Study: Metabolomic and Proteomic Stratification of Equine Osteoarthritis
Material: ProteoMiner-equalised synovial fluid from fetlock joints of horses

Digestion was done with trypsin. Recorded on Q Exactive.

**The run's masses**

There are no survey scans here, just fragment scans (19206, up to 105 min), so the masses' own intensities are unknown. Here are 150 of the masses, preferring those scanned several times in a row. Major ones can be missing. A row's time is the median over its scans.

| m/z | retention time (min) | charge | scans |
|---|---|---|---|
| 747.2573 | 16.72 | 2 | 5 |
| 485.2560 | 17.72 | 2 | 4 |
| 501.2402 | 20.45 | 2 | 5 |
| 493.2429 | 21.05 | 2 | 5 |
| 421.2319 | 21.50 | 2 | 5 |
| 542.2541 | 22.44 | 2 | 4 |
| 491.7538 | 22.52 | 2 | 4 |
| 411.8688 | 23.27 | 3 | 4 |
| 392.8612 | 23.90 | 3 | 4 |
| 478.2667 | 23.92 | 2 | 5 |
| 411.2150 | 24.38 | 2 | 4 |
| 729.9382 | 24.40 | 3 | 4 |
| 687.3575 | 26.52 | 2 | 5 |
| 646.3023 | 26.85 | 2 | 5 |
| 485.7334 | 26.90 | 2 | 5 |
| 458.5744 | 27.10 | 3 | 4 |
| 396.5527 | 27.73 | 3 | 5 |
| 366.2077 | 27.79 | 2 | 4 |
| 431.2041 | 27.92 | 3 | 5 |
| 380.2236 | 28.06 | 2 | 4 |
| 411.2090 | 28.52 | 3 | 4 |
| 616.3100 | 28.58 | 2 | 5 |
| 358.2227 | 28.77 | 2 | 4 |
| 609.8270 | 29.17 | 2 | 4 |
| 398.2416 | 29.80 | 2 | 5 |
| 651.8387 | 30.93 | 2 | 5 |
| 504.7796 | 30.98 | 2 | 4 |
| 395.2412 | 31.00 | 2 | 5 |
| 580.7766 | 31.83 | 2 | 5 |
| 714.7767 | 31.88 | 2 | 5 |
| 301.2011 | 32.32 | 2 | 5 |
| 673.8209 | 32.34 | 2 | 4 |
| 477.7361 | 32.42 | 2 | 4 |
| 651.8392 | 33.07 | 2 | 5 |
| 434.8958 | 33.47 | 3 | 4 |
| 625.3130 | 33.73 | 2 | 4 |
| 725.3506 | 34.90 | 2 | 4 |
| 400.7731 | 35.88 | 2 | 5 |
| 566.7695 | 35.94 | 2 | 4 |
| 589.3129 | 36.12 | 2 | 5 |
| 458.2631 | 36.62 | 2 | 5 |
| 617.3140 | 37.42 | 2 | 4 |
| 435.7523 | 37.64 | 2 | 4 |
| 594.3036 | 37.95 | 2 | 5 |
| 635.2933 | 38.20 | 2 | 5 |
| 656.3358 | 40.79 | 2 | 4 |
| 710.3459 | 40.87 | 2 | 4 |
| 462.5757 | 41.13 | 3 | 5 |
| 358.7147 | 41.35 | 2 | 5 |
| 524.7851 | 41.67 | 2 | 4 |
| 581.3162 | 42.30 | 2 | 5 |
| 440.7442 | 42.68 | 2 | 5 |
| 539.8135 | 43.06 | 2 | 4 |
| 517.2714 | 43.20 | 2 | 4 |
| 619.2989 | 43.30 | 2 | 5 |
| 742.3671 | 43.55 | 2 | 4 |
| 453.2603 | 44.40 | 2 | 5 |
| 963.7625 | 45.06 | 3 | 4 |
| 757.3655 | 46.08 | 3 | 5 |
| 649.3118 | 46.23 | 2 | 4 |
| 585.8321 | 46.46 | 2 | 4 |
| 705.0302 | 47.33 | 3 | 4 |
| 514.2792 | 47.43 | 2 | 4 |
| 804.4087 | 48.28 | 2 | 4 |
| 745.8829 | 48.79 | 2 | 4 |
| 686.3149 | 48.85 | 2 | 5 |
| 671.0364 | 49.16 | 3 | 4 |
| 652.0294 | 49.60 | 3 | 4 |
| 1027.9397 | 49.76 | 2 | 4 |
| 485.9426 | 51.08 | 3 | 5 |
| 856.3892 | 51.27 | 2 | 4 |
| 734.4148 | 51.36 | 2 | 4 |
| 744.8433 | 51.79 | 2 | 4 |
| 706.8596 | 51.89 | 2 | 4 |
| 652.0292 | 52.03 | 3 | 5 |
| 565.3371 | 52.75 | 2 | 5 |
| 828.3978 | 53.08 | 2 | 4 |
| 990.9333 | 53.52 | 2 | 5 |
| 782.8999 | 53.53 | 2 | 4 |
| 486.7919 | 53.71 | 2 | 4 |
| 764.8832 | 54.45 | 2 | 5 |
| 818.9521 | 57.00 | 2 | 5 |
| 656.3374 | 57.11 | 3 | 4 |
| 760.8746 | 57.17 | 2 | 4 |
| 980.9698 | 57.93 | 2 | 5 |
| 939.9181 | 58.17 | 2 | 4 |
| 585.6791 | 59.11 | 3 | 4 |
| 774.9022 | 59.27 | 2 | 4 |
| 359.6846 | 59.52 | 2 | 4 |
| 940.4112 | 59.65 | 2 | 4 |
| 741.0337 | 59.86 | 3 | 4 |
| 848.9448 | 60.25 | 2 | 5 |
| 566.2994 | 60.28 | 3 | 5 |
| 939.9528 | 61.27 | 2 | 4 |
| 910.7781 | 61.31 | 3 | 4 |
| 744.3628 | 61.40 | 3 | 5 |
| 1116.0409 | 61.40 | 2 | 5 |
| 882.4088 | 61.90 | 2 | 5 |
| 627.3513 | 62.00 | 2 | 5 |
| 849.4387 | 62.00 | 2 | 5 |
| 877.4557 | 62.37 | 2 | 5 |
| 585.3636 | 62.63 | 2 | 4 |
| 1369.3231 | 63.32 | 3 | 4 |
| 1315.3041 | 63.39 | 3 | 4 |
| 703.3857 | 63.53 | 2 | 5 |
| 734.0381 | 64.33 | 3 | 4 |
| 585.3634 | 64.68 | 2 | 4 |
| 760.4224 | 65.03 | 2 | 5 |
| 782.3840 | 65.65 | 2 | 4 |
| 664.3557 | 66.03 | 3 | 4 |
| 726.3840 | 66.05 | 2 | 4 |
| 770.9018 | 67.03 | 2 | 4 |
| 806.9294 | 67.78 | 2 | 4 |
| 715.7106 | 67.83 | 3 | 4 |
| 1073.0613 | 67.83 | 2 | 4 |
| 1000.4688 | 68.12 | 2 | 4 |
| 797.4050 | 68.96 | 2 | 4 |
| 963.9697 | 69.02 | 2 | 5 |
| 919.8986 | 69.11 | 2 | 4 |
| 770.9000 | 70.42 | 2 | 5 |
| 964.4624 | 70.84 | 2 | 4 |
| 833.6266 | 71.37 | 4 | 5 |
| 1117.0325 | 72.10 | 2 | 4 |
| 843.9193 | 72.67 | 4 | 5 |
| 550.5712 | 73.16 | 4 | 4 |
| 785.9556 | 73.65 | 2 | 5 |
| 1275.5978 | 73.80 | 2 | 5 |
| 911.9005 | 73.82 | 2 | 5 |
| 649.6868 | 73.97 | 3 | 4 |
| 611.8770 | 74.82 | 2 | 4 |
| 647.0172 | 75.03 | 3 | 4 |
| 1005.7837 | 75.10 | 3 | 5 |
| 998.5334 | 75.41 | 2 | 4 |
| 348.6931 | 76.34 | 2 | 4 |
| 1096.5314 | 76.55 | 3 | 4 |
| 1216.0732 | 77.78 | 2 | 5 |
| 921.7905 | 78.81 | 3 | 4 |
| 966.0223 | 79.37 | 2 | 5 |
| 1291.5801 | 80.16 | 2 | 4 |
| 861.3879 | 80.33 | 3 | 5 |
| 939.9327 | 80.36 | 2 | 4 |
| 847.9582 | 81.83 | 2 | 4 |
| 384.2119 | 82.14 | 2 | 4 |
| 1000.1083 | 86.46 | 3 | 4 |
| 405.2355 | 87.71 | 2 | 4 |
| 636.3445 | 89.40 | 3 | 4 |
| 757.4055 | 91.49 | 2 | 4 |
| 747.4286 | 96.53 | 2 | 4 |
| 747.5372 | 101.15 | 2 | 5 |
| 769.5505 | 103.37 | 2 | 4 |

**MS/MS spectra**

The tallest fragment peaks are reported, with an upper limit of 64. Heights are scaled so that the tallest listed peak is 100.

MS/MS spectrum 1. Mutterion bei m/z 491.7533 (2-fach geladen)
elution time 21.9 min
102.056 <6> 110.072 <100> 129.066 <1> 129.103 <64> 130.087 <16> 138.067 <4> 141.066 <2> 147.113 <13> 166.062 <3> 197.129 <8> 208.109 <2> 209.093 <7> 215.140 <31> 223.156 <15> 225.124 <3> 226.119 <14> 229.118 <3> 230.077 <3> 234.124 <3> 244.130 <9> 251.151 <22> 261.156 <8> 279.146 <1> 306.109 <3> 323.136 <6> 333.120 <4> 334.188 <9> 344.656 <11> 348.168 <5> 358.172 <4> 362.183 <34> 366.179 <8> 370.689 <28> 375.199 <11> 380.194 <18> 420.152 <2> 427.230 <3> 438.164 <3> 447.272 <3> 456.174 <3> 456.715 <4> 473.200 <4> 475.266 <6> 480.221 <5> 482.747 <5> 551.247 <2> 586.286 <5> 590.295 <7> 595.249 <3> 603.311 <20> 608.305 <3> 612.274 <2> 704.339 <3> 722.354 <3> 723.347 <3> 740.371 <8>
Fragment matches: {"147.113": "y1", "261.156": "y2", "375.199": "y3", "603.311": "y5", "740.371": "y6", "370.689": "y6++", "427.230": "y7++", "380.194": "b3", "608.305": "b5", "722.354": "b6", "129.103": "y1-H2O", "130.087": "y1-NH3", "244.130": "y2-NH3", "358.172": "y3-NH3", "473.200": "y4-NH3", "586.286": "y5-NH3", "723.347": "y6-NH3", "225.124": "b2-H2O", "362.183": "b3-H2O", "475.266": "b4-H2O", "590.295": "b5-H2O", "704.339": "b6-H2O", "102.056": "a1", "215.140": "a2", "482.747": "p-H2O++", "223.156": "int(LH-CO)", "229.118": "int(LD)", "230.077": "int(DN)", "251.151": "int(LH)", "366.179": "int(HLD)", "480.221": "int(HLDN)", "110.072": "immonium H"}
Ranked matches:
#1 ELHLDNNK [firm]
From: Decorin (DCN, O46542) (or a close relative)

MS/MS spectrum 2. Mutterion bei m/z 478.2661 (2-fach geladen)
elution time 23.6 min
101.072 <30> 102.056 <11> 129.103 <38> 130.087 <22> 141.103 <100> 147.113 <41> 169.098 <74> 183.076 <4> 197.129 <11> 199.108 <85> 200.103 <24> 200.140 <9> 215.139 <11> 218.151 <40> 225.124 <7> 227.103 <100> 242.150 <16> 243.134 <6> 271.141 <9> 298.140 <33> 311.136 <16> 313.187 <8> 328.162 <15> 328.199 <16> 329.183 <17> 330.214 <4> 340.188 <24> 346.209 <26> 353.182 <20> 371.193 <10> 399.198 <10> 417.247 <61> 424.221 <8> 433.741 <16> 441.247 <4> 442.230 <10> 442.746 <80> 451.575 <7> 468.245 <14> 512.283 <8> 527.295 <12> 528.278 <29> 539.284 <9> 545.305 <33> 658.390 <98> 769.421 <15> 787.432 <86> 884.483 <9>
Fragment matches: {"147.113": "y1", "218.151": "y2", "346.209": "y3", "417.247": "y4", "545.305": "y5", "658.390": "y6", "787.432": "y7", "884.483": "y8", "442.746": "y8++", "169.098": "b2", "298.140": "b3", "539.284": "b5", "129.103": "y1-H2O", "130.087": "y1-NH3", "200.140": "y2-H2O", "328.199": "y3-H2O", "329.183": "y3-NH3", "528.278": "y5-NH3", "769.421": "y7-H2O", "433.741": "y8-H2O++", "141.103": "a2", "199.108": "int(PE-CO)", "200.103": "int(QA)", "215.139": "int(EL-CO)", "225.124": "int(EL-H2O)", "227.103": "int(PE)", "242.150": "int(LQ)", "243.134": "int(EL)", "271.141": "int(AQA)", "313.187": "int(LQA)", "328.162": "int(QAQ)", "340.188": "int(PEL)", "353.182": "int(ELQ-H2O)", "371.193": "int(ELQ)", "399.198": "int(QAQA)", "441.247": "int(LQAQ)", "442.230": "int(ELQA)", "468.245": "int(PELQ)", "101.072": "immonium Q", "102.056": "immonium E"}
Ranked matches:
#1 APELQAQAK [firm]
From: Apolipoprotein A-II (APOA2, P83704)

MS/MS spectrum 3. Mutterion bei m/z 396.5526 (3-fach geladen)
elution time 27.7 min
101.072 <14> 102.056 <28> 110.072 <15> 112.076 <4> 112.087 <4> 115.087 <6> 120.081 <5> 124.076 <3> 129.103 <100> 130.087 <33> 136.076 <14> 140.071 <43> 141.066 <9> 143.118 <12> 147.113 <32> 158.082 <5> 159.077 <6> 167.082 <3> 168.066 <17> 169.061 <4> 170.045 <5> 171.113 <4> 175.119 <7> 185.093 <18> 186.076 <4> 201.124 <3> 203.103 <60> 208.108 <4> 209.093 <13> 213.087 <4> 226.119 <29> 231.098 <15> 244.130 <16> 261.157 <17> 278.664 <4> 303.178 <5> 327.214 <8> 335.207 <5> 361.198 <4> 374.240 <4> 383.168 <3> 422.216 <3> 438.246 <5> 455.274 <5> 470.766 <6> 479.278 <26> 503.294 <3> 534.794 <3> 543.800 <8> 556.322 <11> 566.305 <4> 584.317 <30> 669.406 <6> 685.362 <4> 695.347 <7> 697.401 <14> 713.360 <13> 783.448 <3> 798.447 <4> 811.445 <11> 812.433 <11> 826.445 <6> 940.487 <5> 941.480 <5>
Fragment matches: {"147.113": "y1", "261.157": "y2", "374.240": "y3", "479.278": "y8++", "543.800": "y9++", "231.098": "b2", "685.362": "b6", "129.103": "y1-H2O", "130.087": "y1-NH3", "244.130": "y2-NH3", "470.766": "y8-NH3++", "534.794": "y9-H2O++", "213.087": "b2-H2O", "203.103": "a2", "327.214": "int(GLR)", "455.274": "int(GLRQ)", "101.072": "immonium Q", "102.056": "immonium E", "112.087": "immonium R-NH3"}
Ranked matches:
#1 TEGLRQELNK [firm]
From: Apolipoprotein A-I (APOA1, A0A9L0RR06)

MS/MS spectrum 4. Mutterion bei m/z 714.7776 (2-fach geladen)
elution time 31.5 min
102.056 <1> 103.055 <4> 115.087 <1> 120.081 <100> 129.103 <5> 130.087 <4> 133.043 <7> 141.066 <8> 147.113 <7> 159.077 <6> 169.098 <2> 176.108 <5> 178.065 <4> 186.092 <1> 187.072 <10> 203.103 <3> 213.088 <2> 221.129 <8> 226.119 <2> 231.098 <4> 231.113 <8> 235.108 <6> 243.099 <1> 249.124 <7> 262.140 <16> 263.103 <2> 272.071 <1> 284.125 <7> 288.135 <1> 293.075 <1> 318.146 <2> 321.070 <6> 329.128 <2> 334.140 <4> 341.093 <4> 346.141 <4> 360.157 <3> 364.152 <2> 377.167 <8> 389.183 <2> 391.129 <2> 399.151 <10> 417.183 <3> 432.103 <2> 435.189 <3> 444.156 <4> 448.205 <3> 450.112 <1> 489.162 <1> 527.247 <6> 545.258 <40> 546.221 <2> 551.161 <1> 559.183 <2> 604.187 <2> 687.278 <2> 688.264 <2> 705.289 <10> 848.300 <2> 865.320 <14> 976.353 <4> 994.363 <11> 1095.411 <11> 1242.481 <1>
Fragment matches: {"147.113": "y1", "262.140": "y2", "377.167": "y3", "448.205": "y4", "545.258": "y5", "705.289": "y6", "865.320": "y7", "994.363": "y8", "1095.411": "y9", "1242.481": "y10", "187.072": "b2", "334.140": "b3", "435.189": "b4", "129.103": "y1-H2O", "130.087": "y1-NH3", "527.247": "y5-H2O", "687.278": "y6-H2O", "688.264": "y6-NH3", "848.300": "y7-NH3", "976.353": "y8-H2O", "546.221": "b5-H2O", "159.077": "a2", "169.098": "int(PA)", "203.103": "int(TE-CO)", "213.088": "int(TE-H2O)", "221.129": "int(FT-CO)", "231.098": "int(TE)", "231.113": "int(FT-H2O)", "235.108": "int(DF-CO)", "249.124": "int(FT)", "263.103": "int(DF)", "284.125": "int(PAD)", "293.075": "int(C(cam)C(cam)-CO)", "321.070": "int(C(cam)C(cam))", "329.128": "int(C(cam)PA)", "346.141": "int(DFT-H2O)", "364.152": "int(DFT)", "391.129": "int(TEC(cam))", "399.151": "int(PADD)", "432.103": "int(EC(cam)C(cam)-H2O)", "444.156": "int(C(cam)PAD)", "450.112": "int(EC(cam)C(cam))", "489.162": "int(C(cam)C(cam)PA)", "551.161": "int(TEC(cam)C(cam))", "102.056": "immonium E", "120.081": "immonium F", "133.043": "immonium C(cam)"}
Ranked matches:
#1 ADFTEC(cam)C(cam)PADDK [firm]
From: Albumin (ALB, P35747)

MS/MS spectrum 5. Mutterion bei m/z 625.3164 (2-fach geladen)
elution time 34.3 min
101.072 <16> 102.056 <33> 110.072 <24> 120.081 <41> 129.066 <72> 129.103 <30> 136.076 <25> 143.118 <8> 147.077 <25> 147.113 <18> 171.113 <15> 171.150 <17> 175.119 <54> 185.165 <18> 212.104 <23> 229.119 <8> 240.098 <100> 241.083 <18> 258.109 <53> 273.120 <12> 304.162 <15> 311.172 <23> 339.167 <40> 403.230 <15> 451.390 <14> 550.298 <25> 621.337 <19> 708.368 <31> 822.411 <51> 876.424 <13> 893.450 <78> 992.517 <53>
Fragment matches: {"175.119": "y1", "304.162": "y2", "403.230": "y3", "550.298": "y4", "621.337": "y5", "311.172": "y5++", "708.368": "y6", "822.411": "y7", "893.450": "y8", "992.517": "y9", "258.109": "b2", "876.424": "y8-NH3", "240.098": "b2-H2O", "241.083": "b2-NH3", "339.167": "b3-H2O", "102.056": "a1", "143.118": "int(VA-CO)", "171.113": "int(VA)", "229.119": "int(VE)", "273.120": "int(ANS)", "101.072": "immonium Q", "120.081": "immonium F"}
Ranked matches:
#1 EQVANSAFVER [firm]
From: Heat shock protein HSP 90-beta (HSP90AB1, Q9GKX8)

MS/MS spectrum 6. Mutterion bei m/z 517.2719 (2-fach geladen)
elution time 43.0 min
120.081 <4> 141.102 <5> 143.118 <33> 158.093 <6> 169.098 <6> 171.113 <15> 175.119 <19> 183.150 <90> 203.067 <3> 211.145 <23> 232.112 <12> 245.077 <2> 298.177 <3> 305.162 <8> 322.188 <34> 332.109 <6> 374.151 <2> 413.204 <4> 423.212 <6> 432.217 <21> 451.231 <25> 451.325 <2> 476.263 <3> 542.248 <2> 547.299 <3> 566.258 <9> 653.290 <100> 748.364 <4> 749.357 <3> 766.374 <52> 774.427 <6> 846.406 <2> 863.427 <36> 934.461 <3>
Fragment matches: {"175.119": "y1", "322.188": "y2", "451.231": "y3", "566.258": "y4", "653.290": "y5", "766.374": "y6", "863.427": "y7", "432.217": "y7++", "934.461": "y8", "171.113": "b2", "158.093": "y1-NH3", "305.162": "y2-NH3", "748.364": "y6-H2O", "846.406": "y7-NH3", "423.212": "y7-H2O++", "143.118": "a2", "141.102": "int(AP-CO)", "169.098": "int(AP)", "183.150": "int(PL-CO)", "203.067": "int(SD)", "211.145": "int(PL)", "245.077": "int(DE)", "298.177": "int(PLS)", "332.109": "int(SDE)", "413.204": "int(PLSD)", "542.248": "int(PLSDE)", "120.081": "immonium F"}
Ranked matches:
#1 VAPLSDEFR [firm]
From: Apolipoprotein A-I (APOA1, A0A3Q2KK07)
Looks chimeric with: C(cam)VNLAPGFR, 2+, precursor 517.27. Ions: b3 374.151, y4 476.263, y5 547.299, y7 774.427

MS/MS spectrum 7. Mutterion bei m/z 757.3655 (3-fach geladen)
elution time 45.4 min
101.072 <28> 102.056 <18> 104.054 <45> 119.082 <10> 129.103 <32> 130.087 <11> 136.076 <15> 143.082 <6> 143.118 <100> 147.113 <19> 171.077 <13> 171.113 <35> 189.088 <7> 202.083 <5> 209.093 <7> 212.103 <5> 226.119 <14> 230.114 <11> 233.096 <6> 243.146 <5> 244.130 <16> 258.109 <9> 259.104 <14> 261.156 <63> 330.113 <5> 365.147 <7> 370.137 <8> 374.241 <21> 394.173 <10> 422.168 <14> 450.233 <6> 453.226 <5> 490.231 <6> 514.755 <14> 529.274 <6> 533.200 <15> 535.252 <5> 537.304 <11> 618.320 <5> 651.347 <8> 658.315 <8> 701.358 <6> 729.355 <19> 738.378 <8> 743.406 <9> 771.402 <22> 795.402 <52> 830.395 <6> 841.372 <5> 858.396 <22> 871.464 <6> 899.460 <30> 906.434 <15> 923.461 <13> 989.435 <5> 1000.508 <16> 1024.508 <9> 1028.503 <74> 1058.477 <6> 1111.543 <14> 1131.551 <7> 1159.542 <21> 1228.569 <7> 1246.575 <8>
Fragment matches: {"147.113": "y1", "261.156": "y2", "374.241": "y3", "537.304": "y4", "651.347": "y5", "738.378": "y6", "795.402": "y7", "923.461": "y8", "1024.508": "y9", "1111.543": "y10", "171.113": "b2", "529.274": "b5", "658.315": "b6", "771.402": "b7", "899.460": "b8", "450.233": "b8++", "1028.503": "b9", "514.755": "b9++", "1159.542": "b10", "1246.575": "b11", "129.103": "y1-H2O", "130.087": "y1-NH3", "243.146": "y2-H2O", "244.130": "y2-NH3", "906.434": "y8-NH3", "453.226": "y8-H2O++", "1228.569": "b11-H2O", "858.396": "b16-H2O++", "143.118": "a2", "743.406": "a7", "871.464": "a8", "1000.508": "a9", "1131.551": "a10", "171.077": "int(ST-H2O)", "189.088": "int(ST)", "202.083": "int(SN)", "212.103": "int(TQ-H2O)", "230.114": "int(TQ)", "258.109": "int(QE)", "259.104": "int(GSN)", "365.147": "int(SNY)", "422.168": "int(GSNY)", "101.072": "immonium Q", "102.056": "immonium E", "104.054": "immonium M", "136.076": "immonium Y"}
Ranked matches:
#1 AVSDRELQEMSTQGSNYINK [firm]
From: Clusterin (CLU, Q29482)

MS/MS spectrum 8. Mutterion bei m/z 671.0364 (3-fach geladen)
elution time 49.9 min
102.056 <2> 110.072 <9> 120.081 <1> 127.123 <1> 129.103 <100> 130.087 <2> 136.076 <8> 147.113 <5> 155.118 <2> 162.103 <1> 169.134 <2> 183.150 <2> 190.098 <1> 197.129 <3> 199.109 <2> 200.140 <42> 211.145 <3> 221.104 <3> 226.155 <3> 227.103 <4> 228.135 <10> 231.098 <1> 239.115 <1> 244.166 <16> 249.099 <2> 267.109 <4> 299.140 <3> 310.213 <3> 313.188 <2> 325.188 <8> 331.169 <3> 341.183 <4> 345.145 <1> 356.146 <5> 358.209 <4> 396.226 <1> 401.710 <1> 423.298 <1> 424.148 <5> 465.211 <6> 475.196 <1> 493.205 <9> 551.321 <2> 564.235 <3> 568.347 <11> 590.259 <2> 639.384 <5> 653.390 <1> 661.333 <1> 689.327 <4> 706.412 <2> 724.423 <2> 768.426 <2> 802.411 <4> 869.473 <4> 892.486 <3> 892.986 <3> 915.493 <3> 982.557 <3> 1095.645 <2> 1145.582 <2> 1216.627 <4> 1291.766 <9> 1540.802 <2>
Fragment matches: {"147.113": "y1", "244.166": "y2", "358.209": "y3", "568.347": "y5", "639.384": "y6", "768.426": "y7", "869.473": "y8", "982.557": "y9", "1095.645": "y10", "1291.766": "y12", "892.486": "y16++", "228.135": "b2", "325.188": "b3", "1540.802": "b14", "130.087": "y1-NH3", "226.155": "y2-H2O", "341.183": "y3-NH3", "551.321": "y5-NH3", "129.103": "a1", "200.140": "a2", "169.134": "int(PV-CO)", "183.150": "int(PL-CO)", "197.129": "int(PV)", "199.109": "int(PE-CO)", "211.145": "int(PL)", "227.103": "int(PE)", "231.098": "int(TE)", "239.115": "int(EH-CO)", "249.099": "int(EH-H2O)", "267.109": "int(EH)", "310.213": "int(PVL)", "356.146": "int(PEE)", "396.226": "int(APLN)", "423.298": "int(PVLL)", "493.205": "int(PEEH)", "590.259": "int(PEEHP)", "653.390": "int(PVLLTE)", "689.327": "int(PEEHPV)", "102.056": "immonium E", "110.072": "immonium H", "892.986": "y16++ isotope"}
Ranked matches:
#1 (cam)-VAPEEHPVLLTEAPLNPK [fair]
From: Actin, cytoplasmic 1 (ACTB, P60708), if the peptide is right

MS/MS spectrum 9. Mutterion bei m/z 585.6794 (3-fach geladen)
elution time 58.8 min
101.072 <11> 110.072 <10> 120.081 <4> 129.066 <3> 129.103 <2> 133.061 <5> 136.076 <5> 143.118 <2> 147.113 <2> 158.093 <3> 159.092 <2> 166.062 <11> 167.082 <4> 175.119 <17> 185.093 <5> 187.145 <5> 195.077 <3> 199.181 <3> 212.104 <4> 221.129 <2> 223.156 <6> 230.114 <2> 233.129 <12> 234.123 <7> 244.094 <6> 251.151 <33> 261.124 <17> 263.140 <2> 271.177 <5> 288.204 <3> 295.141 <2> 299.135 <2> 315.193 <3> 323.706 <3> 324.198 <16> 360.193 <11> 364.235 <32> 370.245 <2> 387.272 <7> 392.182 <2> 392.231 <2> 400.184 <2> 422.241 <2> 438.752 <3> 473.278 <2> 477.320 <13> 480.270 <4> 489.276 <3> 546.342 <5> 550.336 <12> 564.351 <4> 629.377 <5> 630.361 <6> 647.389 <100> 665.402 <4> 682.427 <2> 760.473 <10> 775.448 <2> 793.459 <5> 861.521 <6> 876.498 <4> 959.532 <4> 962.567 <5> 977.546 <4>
Fragment matches: {"175.119": "y1", "288.204": "y2", "387.272": "y3", "550.336": "y4", "647.389": "y5", "324.198": "y5++", "760.473": "y6", "861.521": "y7", "962.567": "y8", "251.151": "b2", "364.235": "b3", "477.320": "b4", "564.351": "b5", "665.402": "b6", "793.459": "b7", "158.093": "y1-NH3", "271.177": "y2-NH3", "370.245": "y3-NH3", "630.361": "y5-NH3", "473.278": "y8-NH3++", "546.342": "b5-H2O", "775.448": "b7-H2O", "876.498": "b8-H2O", "438.752": "b8-H2O++", "977.546": "b9-H2O", "489.276": "b9-H2O++", "223.156": "a2", "212.104": "int(TQ-H2O)", "230.114": "int(TQ)", "233.129": "int(PY-CO)", "261.124": "int(PY)", "263.140": "int(YV)", "360.193": "int(PYV)", "101.072": "immonium Q", "110.072": "immonium H", "136.076": "immonium Y"}
Ranked matches:
#1 IHLISTQTTIPYVLR [firm]
From: Fibrinogen gamma chain (FGG, F6W2Y1)

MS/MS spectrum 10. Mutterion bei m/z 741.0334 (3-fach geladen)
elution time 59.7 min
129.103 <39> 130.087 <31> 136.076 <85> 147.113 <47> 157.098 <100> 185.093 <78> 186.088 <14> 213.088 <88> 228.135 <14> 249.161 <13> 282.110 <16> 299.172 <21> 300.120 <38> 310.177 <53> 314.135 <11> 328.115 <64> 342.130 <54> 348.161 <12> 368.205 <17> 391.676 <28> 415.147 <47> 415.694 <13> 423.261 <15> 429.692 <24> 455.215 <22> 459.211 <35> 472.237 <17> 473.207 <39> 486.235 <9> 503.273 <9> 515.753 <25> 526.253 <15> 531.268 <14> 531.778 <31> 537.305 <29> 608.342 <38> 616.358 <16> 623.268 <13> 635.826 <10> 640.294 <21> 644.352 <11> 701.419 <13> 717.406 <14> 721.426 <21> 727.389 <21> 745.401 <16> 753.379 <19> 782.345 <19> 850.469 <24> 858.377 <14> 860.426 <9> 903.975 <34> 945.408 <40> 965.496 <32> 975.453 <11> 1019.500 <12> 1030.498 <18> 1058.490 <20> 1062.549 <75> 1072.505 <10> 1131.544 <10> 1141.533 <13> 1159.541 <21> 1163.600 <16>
Fragment matches: {"147.113": "y1", "310.177": "y2", "423.261": "y3", "537.305": "y4", "608.342": "y5", "721.426": "y6", "850.469": "y7", "965.496": "y8", "1062.549": "y9", "531.778": "y9++", "1163.600": "y10", "903.975": "y15++", "185.093": "b2", "300.120": "b3", "415.147": "b4", "782.345": "b7", "391.676": "b7++", "945.408": "b8", "473.207": "b8++", "1058.490": "b9", "1159.541": "b10", "129.103": "y1-H2O", "130.087": "y1-NH3", "282.110": "b3-H2O", "1141.533": "b10-H2O", "157.098": "a2", "1030.498": "a9", "1131.544": "a10", "186.088": "int(AN)", "213.088": "int(PD)", "228.135": "int(NL)", "299.172": "int(LAN)", "314.135": "int(TPD)", "328.115": "int(PDD)", "342.130": "int(PDE)", "368.205": "int(PNR)", "455.215": "int(PDEL)", "526.253": "int(PDELA)", "531.268": "int(PNRY)", "640.294": "int(PDELAN)", "644.352": "int(PNRYI)", "745.401": "int(PNRYIT)", "136.076": "immonium Y"}
Ranked matches:
#1 SPDDPNRYITPDELANLYK [firm]
From: phosphopyruvate hydratase (ENO1, A0A3Q2IEM4)

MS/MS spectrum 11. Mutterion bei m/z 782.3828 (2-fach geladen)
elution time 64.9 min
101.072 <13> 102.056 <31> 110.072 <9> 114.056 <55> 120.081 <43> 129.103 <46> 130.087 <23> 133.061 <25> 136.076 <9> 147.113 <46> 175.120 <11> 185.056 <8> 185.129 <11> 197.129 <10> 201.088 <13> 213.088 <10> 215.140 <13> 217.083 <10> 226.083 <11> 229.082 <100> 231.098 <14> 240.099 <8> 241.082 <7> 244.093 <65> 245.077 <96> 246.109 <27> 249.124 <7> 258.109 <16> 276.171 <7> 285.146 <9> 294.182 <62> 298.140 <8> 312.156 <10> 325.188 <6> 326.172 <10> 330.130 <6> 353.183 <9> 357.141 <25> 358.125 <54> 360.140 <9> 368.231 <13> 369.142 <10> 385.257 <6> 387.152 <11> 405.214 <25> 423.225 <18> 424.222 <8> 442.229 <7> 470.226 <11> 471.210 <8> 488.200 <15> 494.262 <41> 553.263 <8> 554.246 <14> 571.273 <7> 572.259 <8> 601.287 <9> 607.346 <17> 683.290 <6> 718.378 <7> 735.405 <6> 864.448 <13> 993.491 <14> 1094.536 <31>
Fragment matches: {"147.113": "y1", "294.182": "y2", "423.225": "y3", "494.262": "y4", "607.346": "y5", "735.405": "y6", "864.448": "y7", "993.491": "y8", "1094.536": "y9", "114.056": "b1", "229.082": "b2", "357.141": "b3", "470.226": "b4", "571.273": "b5", "129.103": "y1-H2O", "130.087": "y1-NH3", "276.171": "y2-H2O", "405.214": "y3-H2O", "718.378": "y6-NH3", "553.263": "b5-H2O", "554.246": "b5-NH3", "683.290": "b6-NH3", "201.088": "a2", "442.229": "a4", "185.129": "int(IA)", "197.129": "int(LT-H2O)", "213.088": "int(TE-H2O)", "215.140": "int(LT)", "231.098": "int(TE)", "240.099": "int(EQ-H2O)", "244.093": "int(DQ)", "258.109": "int(EQ)", "360.140": "int(TEE)", "369.142": "int(EEQ-H2O)", "387.152": "int(EEQ)", "488.200": "int(TEEQ)", "101.072": "immonium Q", "102.056": "immonium E", "120.081": "immonium F"}
Ranked matches:
#1 (ac)-ADQLTEEQIAEFK [firm]
From: Calmodulin 1 (CALM1, A0A3Q2HKL5)

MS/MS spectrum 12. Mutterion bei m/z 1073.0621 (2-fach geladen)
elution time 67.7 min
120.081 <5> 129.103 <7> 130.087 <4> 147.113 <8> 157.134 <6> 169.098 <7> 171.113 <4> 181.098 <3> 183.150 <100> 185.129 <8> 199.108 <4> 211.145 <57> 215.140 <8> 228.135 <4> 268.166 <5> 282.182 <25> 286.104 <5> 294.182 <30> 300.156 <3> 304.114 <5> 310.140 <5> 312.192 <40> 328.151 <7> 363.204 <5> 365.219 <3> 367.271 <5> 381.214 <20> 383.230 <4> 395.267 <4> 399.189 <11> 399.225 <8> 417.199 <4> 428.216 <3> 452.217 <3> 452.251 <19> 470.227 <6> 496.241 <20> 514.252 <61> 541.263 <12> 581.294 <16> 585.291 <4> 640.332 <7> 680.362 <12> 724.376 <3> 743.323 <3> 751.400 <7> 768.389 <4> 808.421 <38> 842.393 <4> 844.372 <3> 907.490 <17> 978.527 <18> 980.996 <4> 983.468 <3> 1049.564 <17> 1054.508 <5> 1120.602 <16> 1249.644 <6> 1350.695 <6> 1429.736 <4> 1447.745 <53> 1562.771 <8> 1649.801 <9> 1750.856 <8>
Fragment matches: {"147.113": "y1", "294.182": "y2", "381.214": "y3", "452.251": "y4", "581.294": "y5", "680.362": "y6", "751.400": "y7", "808.421": "y8", "907.490": "y9", "978.527": "y10", "1049.564": "y11", "1120.602": "y12", "1249.644": "y13", "1350.695": "y14", "1447.745": "y15", "724.376": "y15++", "1562.771": "y16", "1649.801": "y17", "1750.856": "y18", "980.996": "y20++", "185.129": "b2", "282.182": "b3", "395.267": "b4", "129.103": "y1-H2O", "130.087": "y1-NH3", "363.204": "y3-H2O", "1429.736": "y15-H2O", "157.134": "a2", "367.271": "a4", "169.098": "int(AP)", "171.113": "int(AV)", "181.098": "int(PT-H2O)", "183.150": "int(PI-CO)", "199.108": "int(PT)", "211.145": "int(PI)", "215.140": "int(IT)", "228.135": "int(AVG)", "286.104": "int(TSD-H2O)", "300.156": "int(AVE)", "304.114": "int(TSD)", "310.140": "int(PTE-H2O)", "312.192": "int(PIT)", "328.151": "int(PTE)", "383.230": "int(APIT)", "399.189": "int(PTEA)", "399.225": "int(PITS)", "417.199": "int(ITSD)", "470.227": "int(PTEAA)", "514.252": "int(PITSD)", "541.263": "int(PTEAAA)", "120.081": "immonium F"}
Ranked matches:
#1 LAPITSDPTEAAAVGAVEASFK [firm]
From: Pyruvate kinase (PKM, A0A3Q2I196)

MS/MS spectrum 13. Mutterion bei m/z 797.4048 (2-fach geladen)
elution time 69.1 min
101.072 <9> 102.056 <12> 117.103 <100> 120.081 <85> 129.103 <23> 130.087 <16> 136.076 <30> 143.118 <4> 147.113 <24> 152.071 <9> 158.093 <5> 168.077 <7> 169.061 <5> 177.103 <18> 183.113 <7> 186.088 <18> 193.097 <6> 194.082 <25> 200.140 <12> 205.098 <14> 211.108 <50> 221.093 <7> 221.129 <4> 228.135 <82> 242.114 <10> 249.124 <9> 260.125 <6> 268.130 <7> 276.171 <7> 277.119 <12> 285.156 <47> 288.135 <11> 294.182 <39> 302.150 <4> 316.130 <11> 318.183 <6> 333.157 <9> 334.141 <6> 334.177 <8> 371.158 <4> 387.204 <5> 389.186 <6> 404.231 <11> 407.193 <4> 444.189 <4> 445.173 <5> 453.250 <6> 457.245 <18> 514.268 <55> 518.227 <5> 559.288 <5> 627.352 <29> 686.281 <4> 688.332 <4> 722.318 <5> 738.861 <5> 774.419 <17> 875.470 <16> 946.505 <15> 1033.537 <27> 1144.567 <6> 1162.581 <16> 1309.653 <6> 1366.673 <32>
Fragment matches: {"147.113": "y1", "294.182": "y2", "457.245": "y3", "514.268": "y4", "627.352": "y5", "774.419": "y6", "875.470": "y7", "946.505": "y8", "1033.537": "y9", "1162.581": "y10", "1309.653": "y11", "1366.673": "y12", "228.135": "b2", "285.156": "b3", "129.103": "y1-H2O", "130.087": "y1-NH3", "276.171": "y2-H2O", "1144.567": "y10-H2O", "738.861": "y13-H2O++", "211.108": "b2-NH3", "268.130": "b3-NH3", "200.140": "a2", "158.093": "int(QG-CO)", "177.103": "int(GF-CO)", "186.088": "int(QG)", "193.097": "int(GY-CO)", "205.098": "int(GF)", "221.093": "int(GY)", "221.129": "int(TF-CO)", "242.114": "int(SAT-H2O)", "249.124": "int(TF)", "260.125": "int(SAT)", "277.119": "int(FE)", "316.130": "int(GFE-H2O)", "318.183": "int(FLG)", "333.157": "int(QGF)", "334.141": "int(GFE)", "334.177": "int(LGY)", "407.193": "int(SATF)", "101.072": "immonium Q", "102.056": "immonium E", "120.081": "immonium F", "136.076": "immonium Y"}
Ranked matches:
#1 VQGFESATFLGYFK [firm]
From: Gelsolin (GSN, Q28372)

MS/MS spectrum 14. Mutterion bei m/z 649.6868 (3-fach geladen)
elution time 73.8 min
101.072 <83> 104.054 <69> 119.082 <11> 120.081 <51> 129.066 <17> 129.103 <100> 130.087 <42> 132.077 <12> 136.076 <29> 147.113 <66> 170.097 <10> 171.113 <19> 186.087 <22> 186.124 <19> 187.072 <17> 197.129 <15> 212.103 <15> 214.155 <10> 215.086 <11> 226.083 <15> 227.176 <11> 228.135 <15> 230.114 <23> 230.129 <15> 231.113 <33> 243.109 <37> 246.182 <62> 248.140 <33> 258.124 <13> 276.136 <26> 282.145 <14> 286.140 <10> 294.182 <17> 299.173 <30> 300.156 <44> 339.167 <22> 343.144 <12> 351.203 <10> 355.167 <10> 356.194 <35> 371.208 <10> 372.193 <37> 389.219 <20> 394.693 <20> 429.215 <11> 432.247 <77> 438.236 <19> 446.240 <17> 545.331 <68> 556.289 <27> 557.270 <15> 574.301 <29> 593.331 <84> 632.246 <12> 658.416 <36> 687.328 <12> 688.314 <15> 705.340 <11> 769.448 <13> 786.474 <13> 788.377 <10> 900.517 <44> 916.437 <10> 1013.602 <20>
Fragment matches: {"147.113": "y1", "246.182": "y2", "432.247": "y4", "545.331": "y5", "658.416": "y6", "786.474": "y7", "900.517": "y8", "1013.602": "y9", "276.136": "b2", "389.219": "b3", "446.240": "b4", "574.301": "b5", "705.340": "b6", "129.103": "y1-H2O", "130.087": "y1-NH3", "769.448": "y7-NH3", "258.124": "b2-H2O", "371.208": "b3-H2O", "372.193": "b3-NH3", "429.215": "b4-NH3", "556.289": "b5-H2O", "557.270": "b5-NH3", "687.328": "b6-H2O", "688.314": "b6-NH3", "788.377": "b7-H2O", "916.437": "b8-H2O", "101.072": "a1", "248.140": "a2", "171.113": "int(LG)", "186.087": "int(GQ)", "187.072": "int(GE)", "212.103": "int(TQ-H2O)", "227.176": "int(LL)", "228.135": "int(LN)", "230.114": "int(TQ)", "243.109": "int(NQ)", "282.145": "int(LGE-H2O)", "286.140": "int(GEV)", "299.173": "int(LGQ)", "300.156": "int(LGE)", "356.194": "int(QLN)", "104.054": "immonium M", "120.081": "immonium F"}
Ranked matches:
#1 QFLGQMTQLNQLLGEVK [firm]
From: Thrombospondin-4 (THBS4, F7E0P3)

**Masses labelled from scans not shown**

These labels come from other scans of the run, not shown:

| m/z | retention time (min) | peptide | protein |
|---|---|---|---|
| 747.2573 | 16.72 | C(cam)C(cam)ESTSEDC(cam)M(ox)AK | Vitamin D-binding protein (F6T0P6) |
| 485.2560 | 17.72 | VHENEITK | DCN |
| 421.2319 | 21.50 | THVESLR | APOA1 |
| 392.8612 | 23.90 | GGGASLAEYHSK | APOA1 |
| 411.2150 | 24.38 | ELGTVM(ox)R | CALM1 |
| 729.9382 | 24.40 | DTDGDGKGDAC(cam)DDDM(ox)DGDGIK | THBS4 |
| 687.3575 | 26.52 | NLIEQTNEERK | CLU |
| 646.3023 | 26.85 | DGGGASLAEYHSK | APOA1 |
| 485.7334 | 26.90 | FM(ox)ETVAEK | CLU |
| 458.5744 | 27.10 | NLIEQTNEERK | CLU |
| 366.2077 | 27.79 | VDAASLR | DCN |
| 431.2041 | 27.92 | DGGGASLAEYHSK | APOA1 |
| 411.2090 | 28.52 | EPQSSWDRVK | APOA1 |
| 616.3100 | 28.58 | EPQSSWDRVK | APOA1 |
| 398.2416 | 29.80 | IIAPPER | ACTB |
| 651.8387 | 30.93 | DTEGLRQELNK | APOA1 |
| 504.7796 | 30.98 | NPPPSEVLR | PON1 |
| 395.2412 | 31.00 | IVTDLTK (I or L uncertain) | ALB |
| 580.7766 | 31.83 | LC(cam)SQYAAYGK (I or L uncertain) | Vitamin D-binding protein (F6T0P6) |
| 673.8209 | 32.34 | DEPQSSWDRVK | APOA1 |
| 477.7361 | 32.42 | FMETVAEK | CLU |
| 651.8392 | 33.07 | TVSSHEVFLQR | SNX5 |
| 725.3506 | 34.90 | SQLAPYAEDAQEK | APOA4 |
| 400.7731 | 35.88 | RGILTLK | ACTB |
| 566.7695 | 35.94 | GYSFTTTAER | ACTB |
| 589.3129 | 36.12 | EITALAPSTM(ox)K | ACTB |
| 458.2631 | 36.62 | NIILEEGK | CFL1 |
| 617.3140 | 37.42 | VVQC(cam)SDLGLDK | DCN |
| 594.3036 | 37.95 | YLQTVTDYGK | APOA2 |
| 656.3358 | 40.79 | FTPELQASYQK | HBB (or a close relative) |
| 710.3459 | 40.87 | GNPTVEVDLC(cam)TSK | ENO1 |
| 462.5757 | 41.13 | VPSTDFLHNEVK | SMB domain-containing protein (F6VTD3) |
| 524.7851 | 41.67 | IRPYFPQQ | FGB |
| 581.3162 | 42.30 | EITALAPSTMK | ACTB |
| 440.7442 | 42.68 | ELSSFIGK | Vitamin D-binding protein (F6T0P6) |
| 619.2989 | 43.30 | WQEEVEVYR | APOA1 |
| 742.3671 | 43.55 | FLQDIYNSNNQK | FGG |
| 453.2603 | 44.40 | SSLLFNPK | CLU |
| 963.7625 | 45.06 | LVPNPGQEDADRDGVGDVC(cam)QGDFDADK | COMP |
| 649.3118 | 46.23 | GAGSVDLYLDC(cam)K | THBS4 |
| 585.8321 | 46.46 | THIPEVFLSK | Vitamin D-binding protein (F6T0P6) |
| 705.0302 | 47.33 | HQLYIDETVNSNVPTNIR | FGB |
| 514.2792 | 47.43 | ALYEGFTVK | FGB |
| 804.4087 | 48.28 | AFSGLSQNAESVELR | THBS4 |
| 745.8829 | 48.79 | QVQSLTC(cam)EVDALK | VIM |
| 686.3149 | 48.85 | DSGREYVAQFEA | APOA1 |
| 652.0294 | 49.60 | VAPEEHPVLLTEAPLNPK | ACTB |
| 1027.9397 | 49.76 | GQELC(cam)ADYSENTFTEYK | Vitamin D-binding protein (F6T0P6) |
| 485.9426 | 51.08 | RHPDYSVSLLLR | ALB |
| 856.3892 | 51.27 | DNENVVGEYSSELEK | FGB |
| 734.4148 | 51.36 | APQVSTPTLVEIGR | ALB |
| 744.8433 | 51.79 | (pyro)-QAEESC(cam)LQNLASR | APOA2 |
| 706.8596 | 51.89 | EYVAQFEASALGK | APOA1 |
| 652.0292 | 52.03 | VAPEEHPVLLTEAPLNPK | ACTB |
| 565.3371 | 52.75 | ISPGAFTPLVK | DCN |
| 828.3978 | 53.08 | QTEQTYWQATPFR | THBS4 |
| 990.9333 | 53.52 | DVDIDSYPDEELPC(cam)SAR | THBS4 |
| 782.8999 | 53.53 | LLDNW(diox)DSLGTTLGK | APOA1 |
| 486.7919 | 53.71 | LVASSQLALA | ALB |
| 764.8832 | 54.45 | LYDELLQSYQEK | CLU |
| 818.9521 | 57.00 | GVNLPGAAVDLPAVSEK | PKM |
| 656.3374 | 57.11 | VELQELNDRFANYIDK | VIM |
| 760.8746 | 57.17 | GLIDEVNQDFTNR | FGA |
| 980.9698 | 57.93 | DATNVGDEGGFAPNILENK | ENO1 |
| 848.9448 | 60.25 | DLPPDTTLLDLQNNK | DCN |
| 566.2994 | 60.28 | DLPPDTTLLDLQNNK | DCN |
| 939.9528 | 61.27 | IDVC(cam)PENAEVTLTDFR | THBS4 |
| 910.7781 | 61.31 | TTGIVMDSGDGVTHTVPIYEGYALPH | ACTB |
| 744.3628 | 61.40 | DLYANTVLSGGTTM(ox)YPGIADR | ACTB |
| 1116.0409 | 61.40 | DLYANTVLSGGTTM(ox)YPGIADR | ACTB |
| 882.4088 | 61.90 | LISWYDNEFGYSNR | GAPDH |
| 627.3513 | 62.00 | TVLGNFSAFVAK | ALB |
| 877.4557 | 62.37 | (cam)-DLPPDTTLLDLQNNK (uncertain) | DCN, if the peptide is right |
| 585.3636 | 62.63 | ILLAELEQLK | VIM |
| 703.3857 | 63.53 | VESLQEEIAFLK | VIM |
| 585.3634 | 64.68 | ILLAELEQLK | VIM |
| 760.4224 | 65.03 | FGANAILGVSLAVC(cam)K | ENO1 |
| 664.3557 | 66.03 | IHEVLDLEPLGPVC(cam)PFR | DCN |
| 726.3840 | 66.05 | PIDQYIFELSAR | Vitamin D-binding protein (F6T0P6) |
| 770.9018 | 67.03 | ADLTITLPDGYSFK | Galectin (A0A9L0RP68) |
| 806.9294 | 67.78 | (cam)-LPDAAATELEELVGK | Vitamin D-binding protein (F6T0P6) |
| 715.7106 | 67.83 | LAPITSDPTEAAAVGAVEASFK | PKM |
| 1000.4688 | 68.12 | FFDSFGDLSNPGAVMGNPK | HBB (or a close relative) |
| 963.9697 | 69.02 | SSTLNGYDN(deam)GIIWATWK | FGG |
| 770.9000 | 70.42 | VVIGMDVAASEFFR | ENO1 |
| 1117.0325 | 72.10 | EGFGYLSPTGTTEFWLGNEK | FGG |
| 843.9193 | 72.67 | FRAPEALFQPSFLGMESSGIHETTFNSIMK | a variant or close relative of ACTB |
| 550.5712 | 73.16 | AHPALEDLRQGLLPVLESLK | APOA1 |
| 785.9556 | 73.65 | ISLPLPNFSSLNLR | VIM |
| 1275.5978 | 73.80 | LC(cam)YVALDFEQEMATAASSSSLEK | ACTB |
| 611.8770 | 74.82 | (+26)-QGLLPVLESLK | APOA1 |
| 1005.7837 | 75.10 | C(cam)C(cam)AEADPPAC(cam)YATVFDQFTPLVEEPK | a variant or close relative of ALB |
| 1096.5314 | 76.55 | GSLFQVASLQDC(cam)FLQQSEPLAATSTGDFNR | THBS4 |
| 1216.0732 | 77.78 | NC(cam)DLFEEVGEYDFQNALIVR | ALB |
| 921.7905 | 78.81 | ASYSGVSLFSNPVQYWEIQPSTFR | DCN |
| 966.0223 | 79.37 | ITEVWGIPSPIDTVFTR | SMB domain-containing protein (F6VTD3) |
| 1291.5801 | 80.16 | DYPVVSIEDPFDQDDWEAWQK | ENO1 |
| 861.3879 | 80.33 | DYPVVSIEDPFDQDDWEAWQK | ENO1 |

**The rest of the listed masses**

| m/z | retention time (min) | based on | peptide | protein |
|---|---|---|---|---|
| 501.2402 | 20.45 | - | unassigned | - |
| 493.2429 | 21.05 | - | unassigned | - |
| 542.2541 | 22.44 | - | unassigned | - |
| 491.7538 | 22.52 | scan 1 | ELHLDNNK | DCN (or a close relative) |
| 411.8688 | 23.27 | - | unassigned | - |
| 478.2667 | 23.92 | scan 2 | APELQAQAK | APOA2 |
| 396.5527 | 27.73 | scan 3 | TEGLRQELNK | APOA1 |
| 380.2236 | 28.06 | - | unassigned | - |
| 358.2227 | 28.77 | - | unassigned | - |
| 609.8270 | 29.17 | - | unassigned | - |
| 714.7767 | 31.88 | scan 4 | ADFTEC(cam)C(cam)PADDK | ALB |
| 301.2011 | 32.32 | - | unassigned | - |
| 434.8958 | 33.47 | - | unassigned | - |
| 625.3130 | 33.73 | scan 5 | EQVANSAFVER | HSP90AB1 |
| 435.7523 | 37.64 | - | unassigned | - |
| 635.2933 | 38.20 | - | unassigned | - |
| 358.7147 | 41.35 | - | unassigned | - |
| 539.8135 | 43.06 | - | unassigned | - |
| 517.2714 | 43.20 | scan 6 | VAPLSDEFR | APOA1 |
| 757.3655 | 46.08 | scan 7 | AVSDRELQEMSTQGSNYINK | CLU |
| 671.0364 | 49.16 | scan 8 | (cam)-VAPEEHPVLLTEAPLNPK (uncertain) | ACTB, if the peptide is right |
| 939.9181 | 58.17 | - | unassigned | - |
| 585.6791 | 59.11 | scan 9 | IHLISTQTTIPYVLR | FGG |
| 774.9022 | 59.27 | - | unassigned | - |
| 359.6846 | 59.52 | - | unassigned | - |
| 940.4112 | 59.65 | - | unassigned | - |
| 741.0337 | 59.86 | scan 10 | SPDDPNRYITPDELANLYK | ENO1 |
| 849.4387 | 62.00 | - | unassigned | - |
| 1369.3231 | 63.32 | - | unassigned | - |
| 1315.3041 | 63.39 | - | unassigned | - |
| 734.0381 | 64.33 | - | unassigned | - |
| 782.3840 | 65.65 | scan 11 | (ac)-ADQLTEEQIAEFK | CALM1 |
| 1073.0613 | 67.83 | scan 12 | LAPITSDPTEAAAVGAVEASFK | PKM |
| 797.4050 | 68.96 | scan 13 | VQGFESATFLGYFK | GSN |
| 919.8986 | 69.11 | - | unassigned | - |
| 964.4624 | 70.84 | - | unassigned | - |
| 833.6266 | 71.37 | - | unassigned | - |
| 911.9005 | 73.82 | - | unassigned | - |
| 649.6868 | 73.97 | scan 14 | QFLGQMTQLNQLLGEVK | THBS4 |
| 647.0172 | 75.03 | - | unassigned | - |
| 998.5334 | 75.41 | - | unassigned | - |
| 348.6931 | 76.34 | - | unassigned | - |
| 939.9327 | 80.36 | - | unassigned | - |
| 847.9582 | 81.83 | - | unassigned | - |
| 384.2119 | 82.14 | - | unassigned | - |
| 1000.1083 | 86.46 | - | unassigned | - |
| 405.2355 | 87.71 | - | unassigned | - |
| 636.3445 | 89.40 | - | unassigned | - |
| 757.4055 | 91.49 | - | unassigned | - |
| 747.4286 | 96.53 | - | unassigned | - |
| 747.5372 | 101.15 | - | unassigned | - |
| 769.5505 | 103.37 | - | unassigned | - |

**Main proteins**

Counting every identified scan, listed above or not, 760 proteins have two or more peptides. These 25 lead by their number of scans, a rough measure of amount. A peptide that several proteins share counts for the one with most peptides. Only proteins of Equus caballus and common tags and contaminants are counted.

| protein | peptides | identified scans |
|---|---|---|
| Apolipoprotein A-I (APOA1, A0A9L0RR06) | 60 | 429 |
| Actin, cytoplasmic 1 (ACTB, P60708) | 52 | 317 |
| Albumin (ALB, P35747) | 64 | 241 |
| Thrombospondin-4 (THBS4, F7E0P3) | 64 | 239 |
| Clusterin (CLU, Q29482) | 34 | 192 |
| Vitamin D-binding protein (GC, F6T0P6) | 46 | 158 |
| Talin 1 (TLN1, A0A9L0T6A2) | 110 | 156 |
| Decorin (DCN, O46542) | 31 | 141 |
| Vimentin (VIM, F7B5C4) | 49 | 133 |
| phosphopyruvate hydratase (ENO1, A0A3Q2IEM4) | 36 | 125 |
| Complement C3 (C3, A0A9L0RG95) | 81 | 104 |
| C4a anaphylatoxin (LOC100059239, A0A9L0R7H5) | 67 | 104 |
| Pyruvate kinase (PKM, A0A3Q2I196) | 34 | 95 |
| IQ motif containing GTPase activating protein 2 (IQGAP2, F6V6L8) | 67 | 92 |
| Ras GTPase-activating-like protein IQGAP1 (IQGAP1, A0A3Q2HXB2) | 62 | 91 |
| Fibrinogen beta chain (FGB, F6PH38) | 34 | 85 |
| Gelsolin (GSN, Q28372) | 35 | 76 |
| Apolipoprotein A-IV (APOA4, A0A5F5PEE6) | 38 | 75 |
| Cartilage oligomeric matrix protein (COMP, F6U3D3) | 33 | 74 |
| Complement factor H (CFH, F7E3H8) | 43 | 71 |
| Filamin A (FLNA, F7BH02) | 63 | 70 |
| Fibronectin (FN1, Q28377) | 54 | 70 |
| Fibrinogen alpha chain (FGA, A0A3Q2HTG2) | 37 | 68 |
| Plasminogen (PLG, A0A9L0SQ87) | 45 | 67 |
| Fibrinogen gamma chain (FGG, F6W2Y1) | 28 | 67 |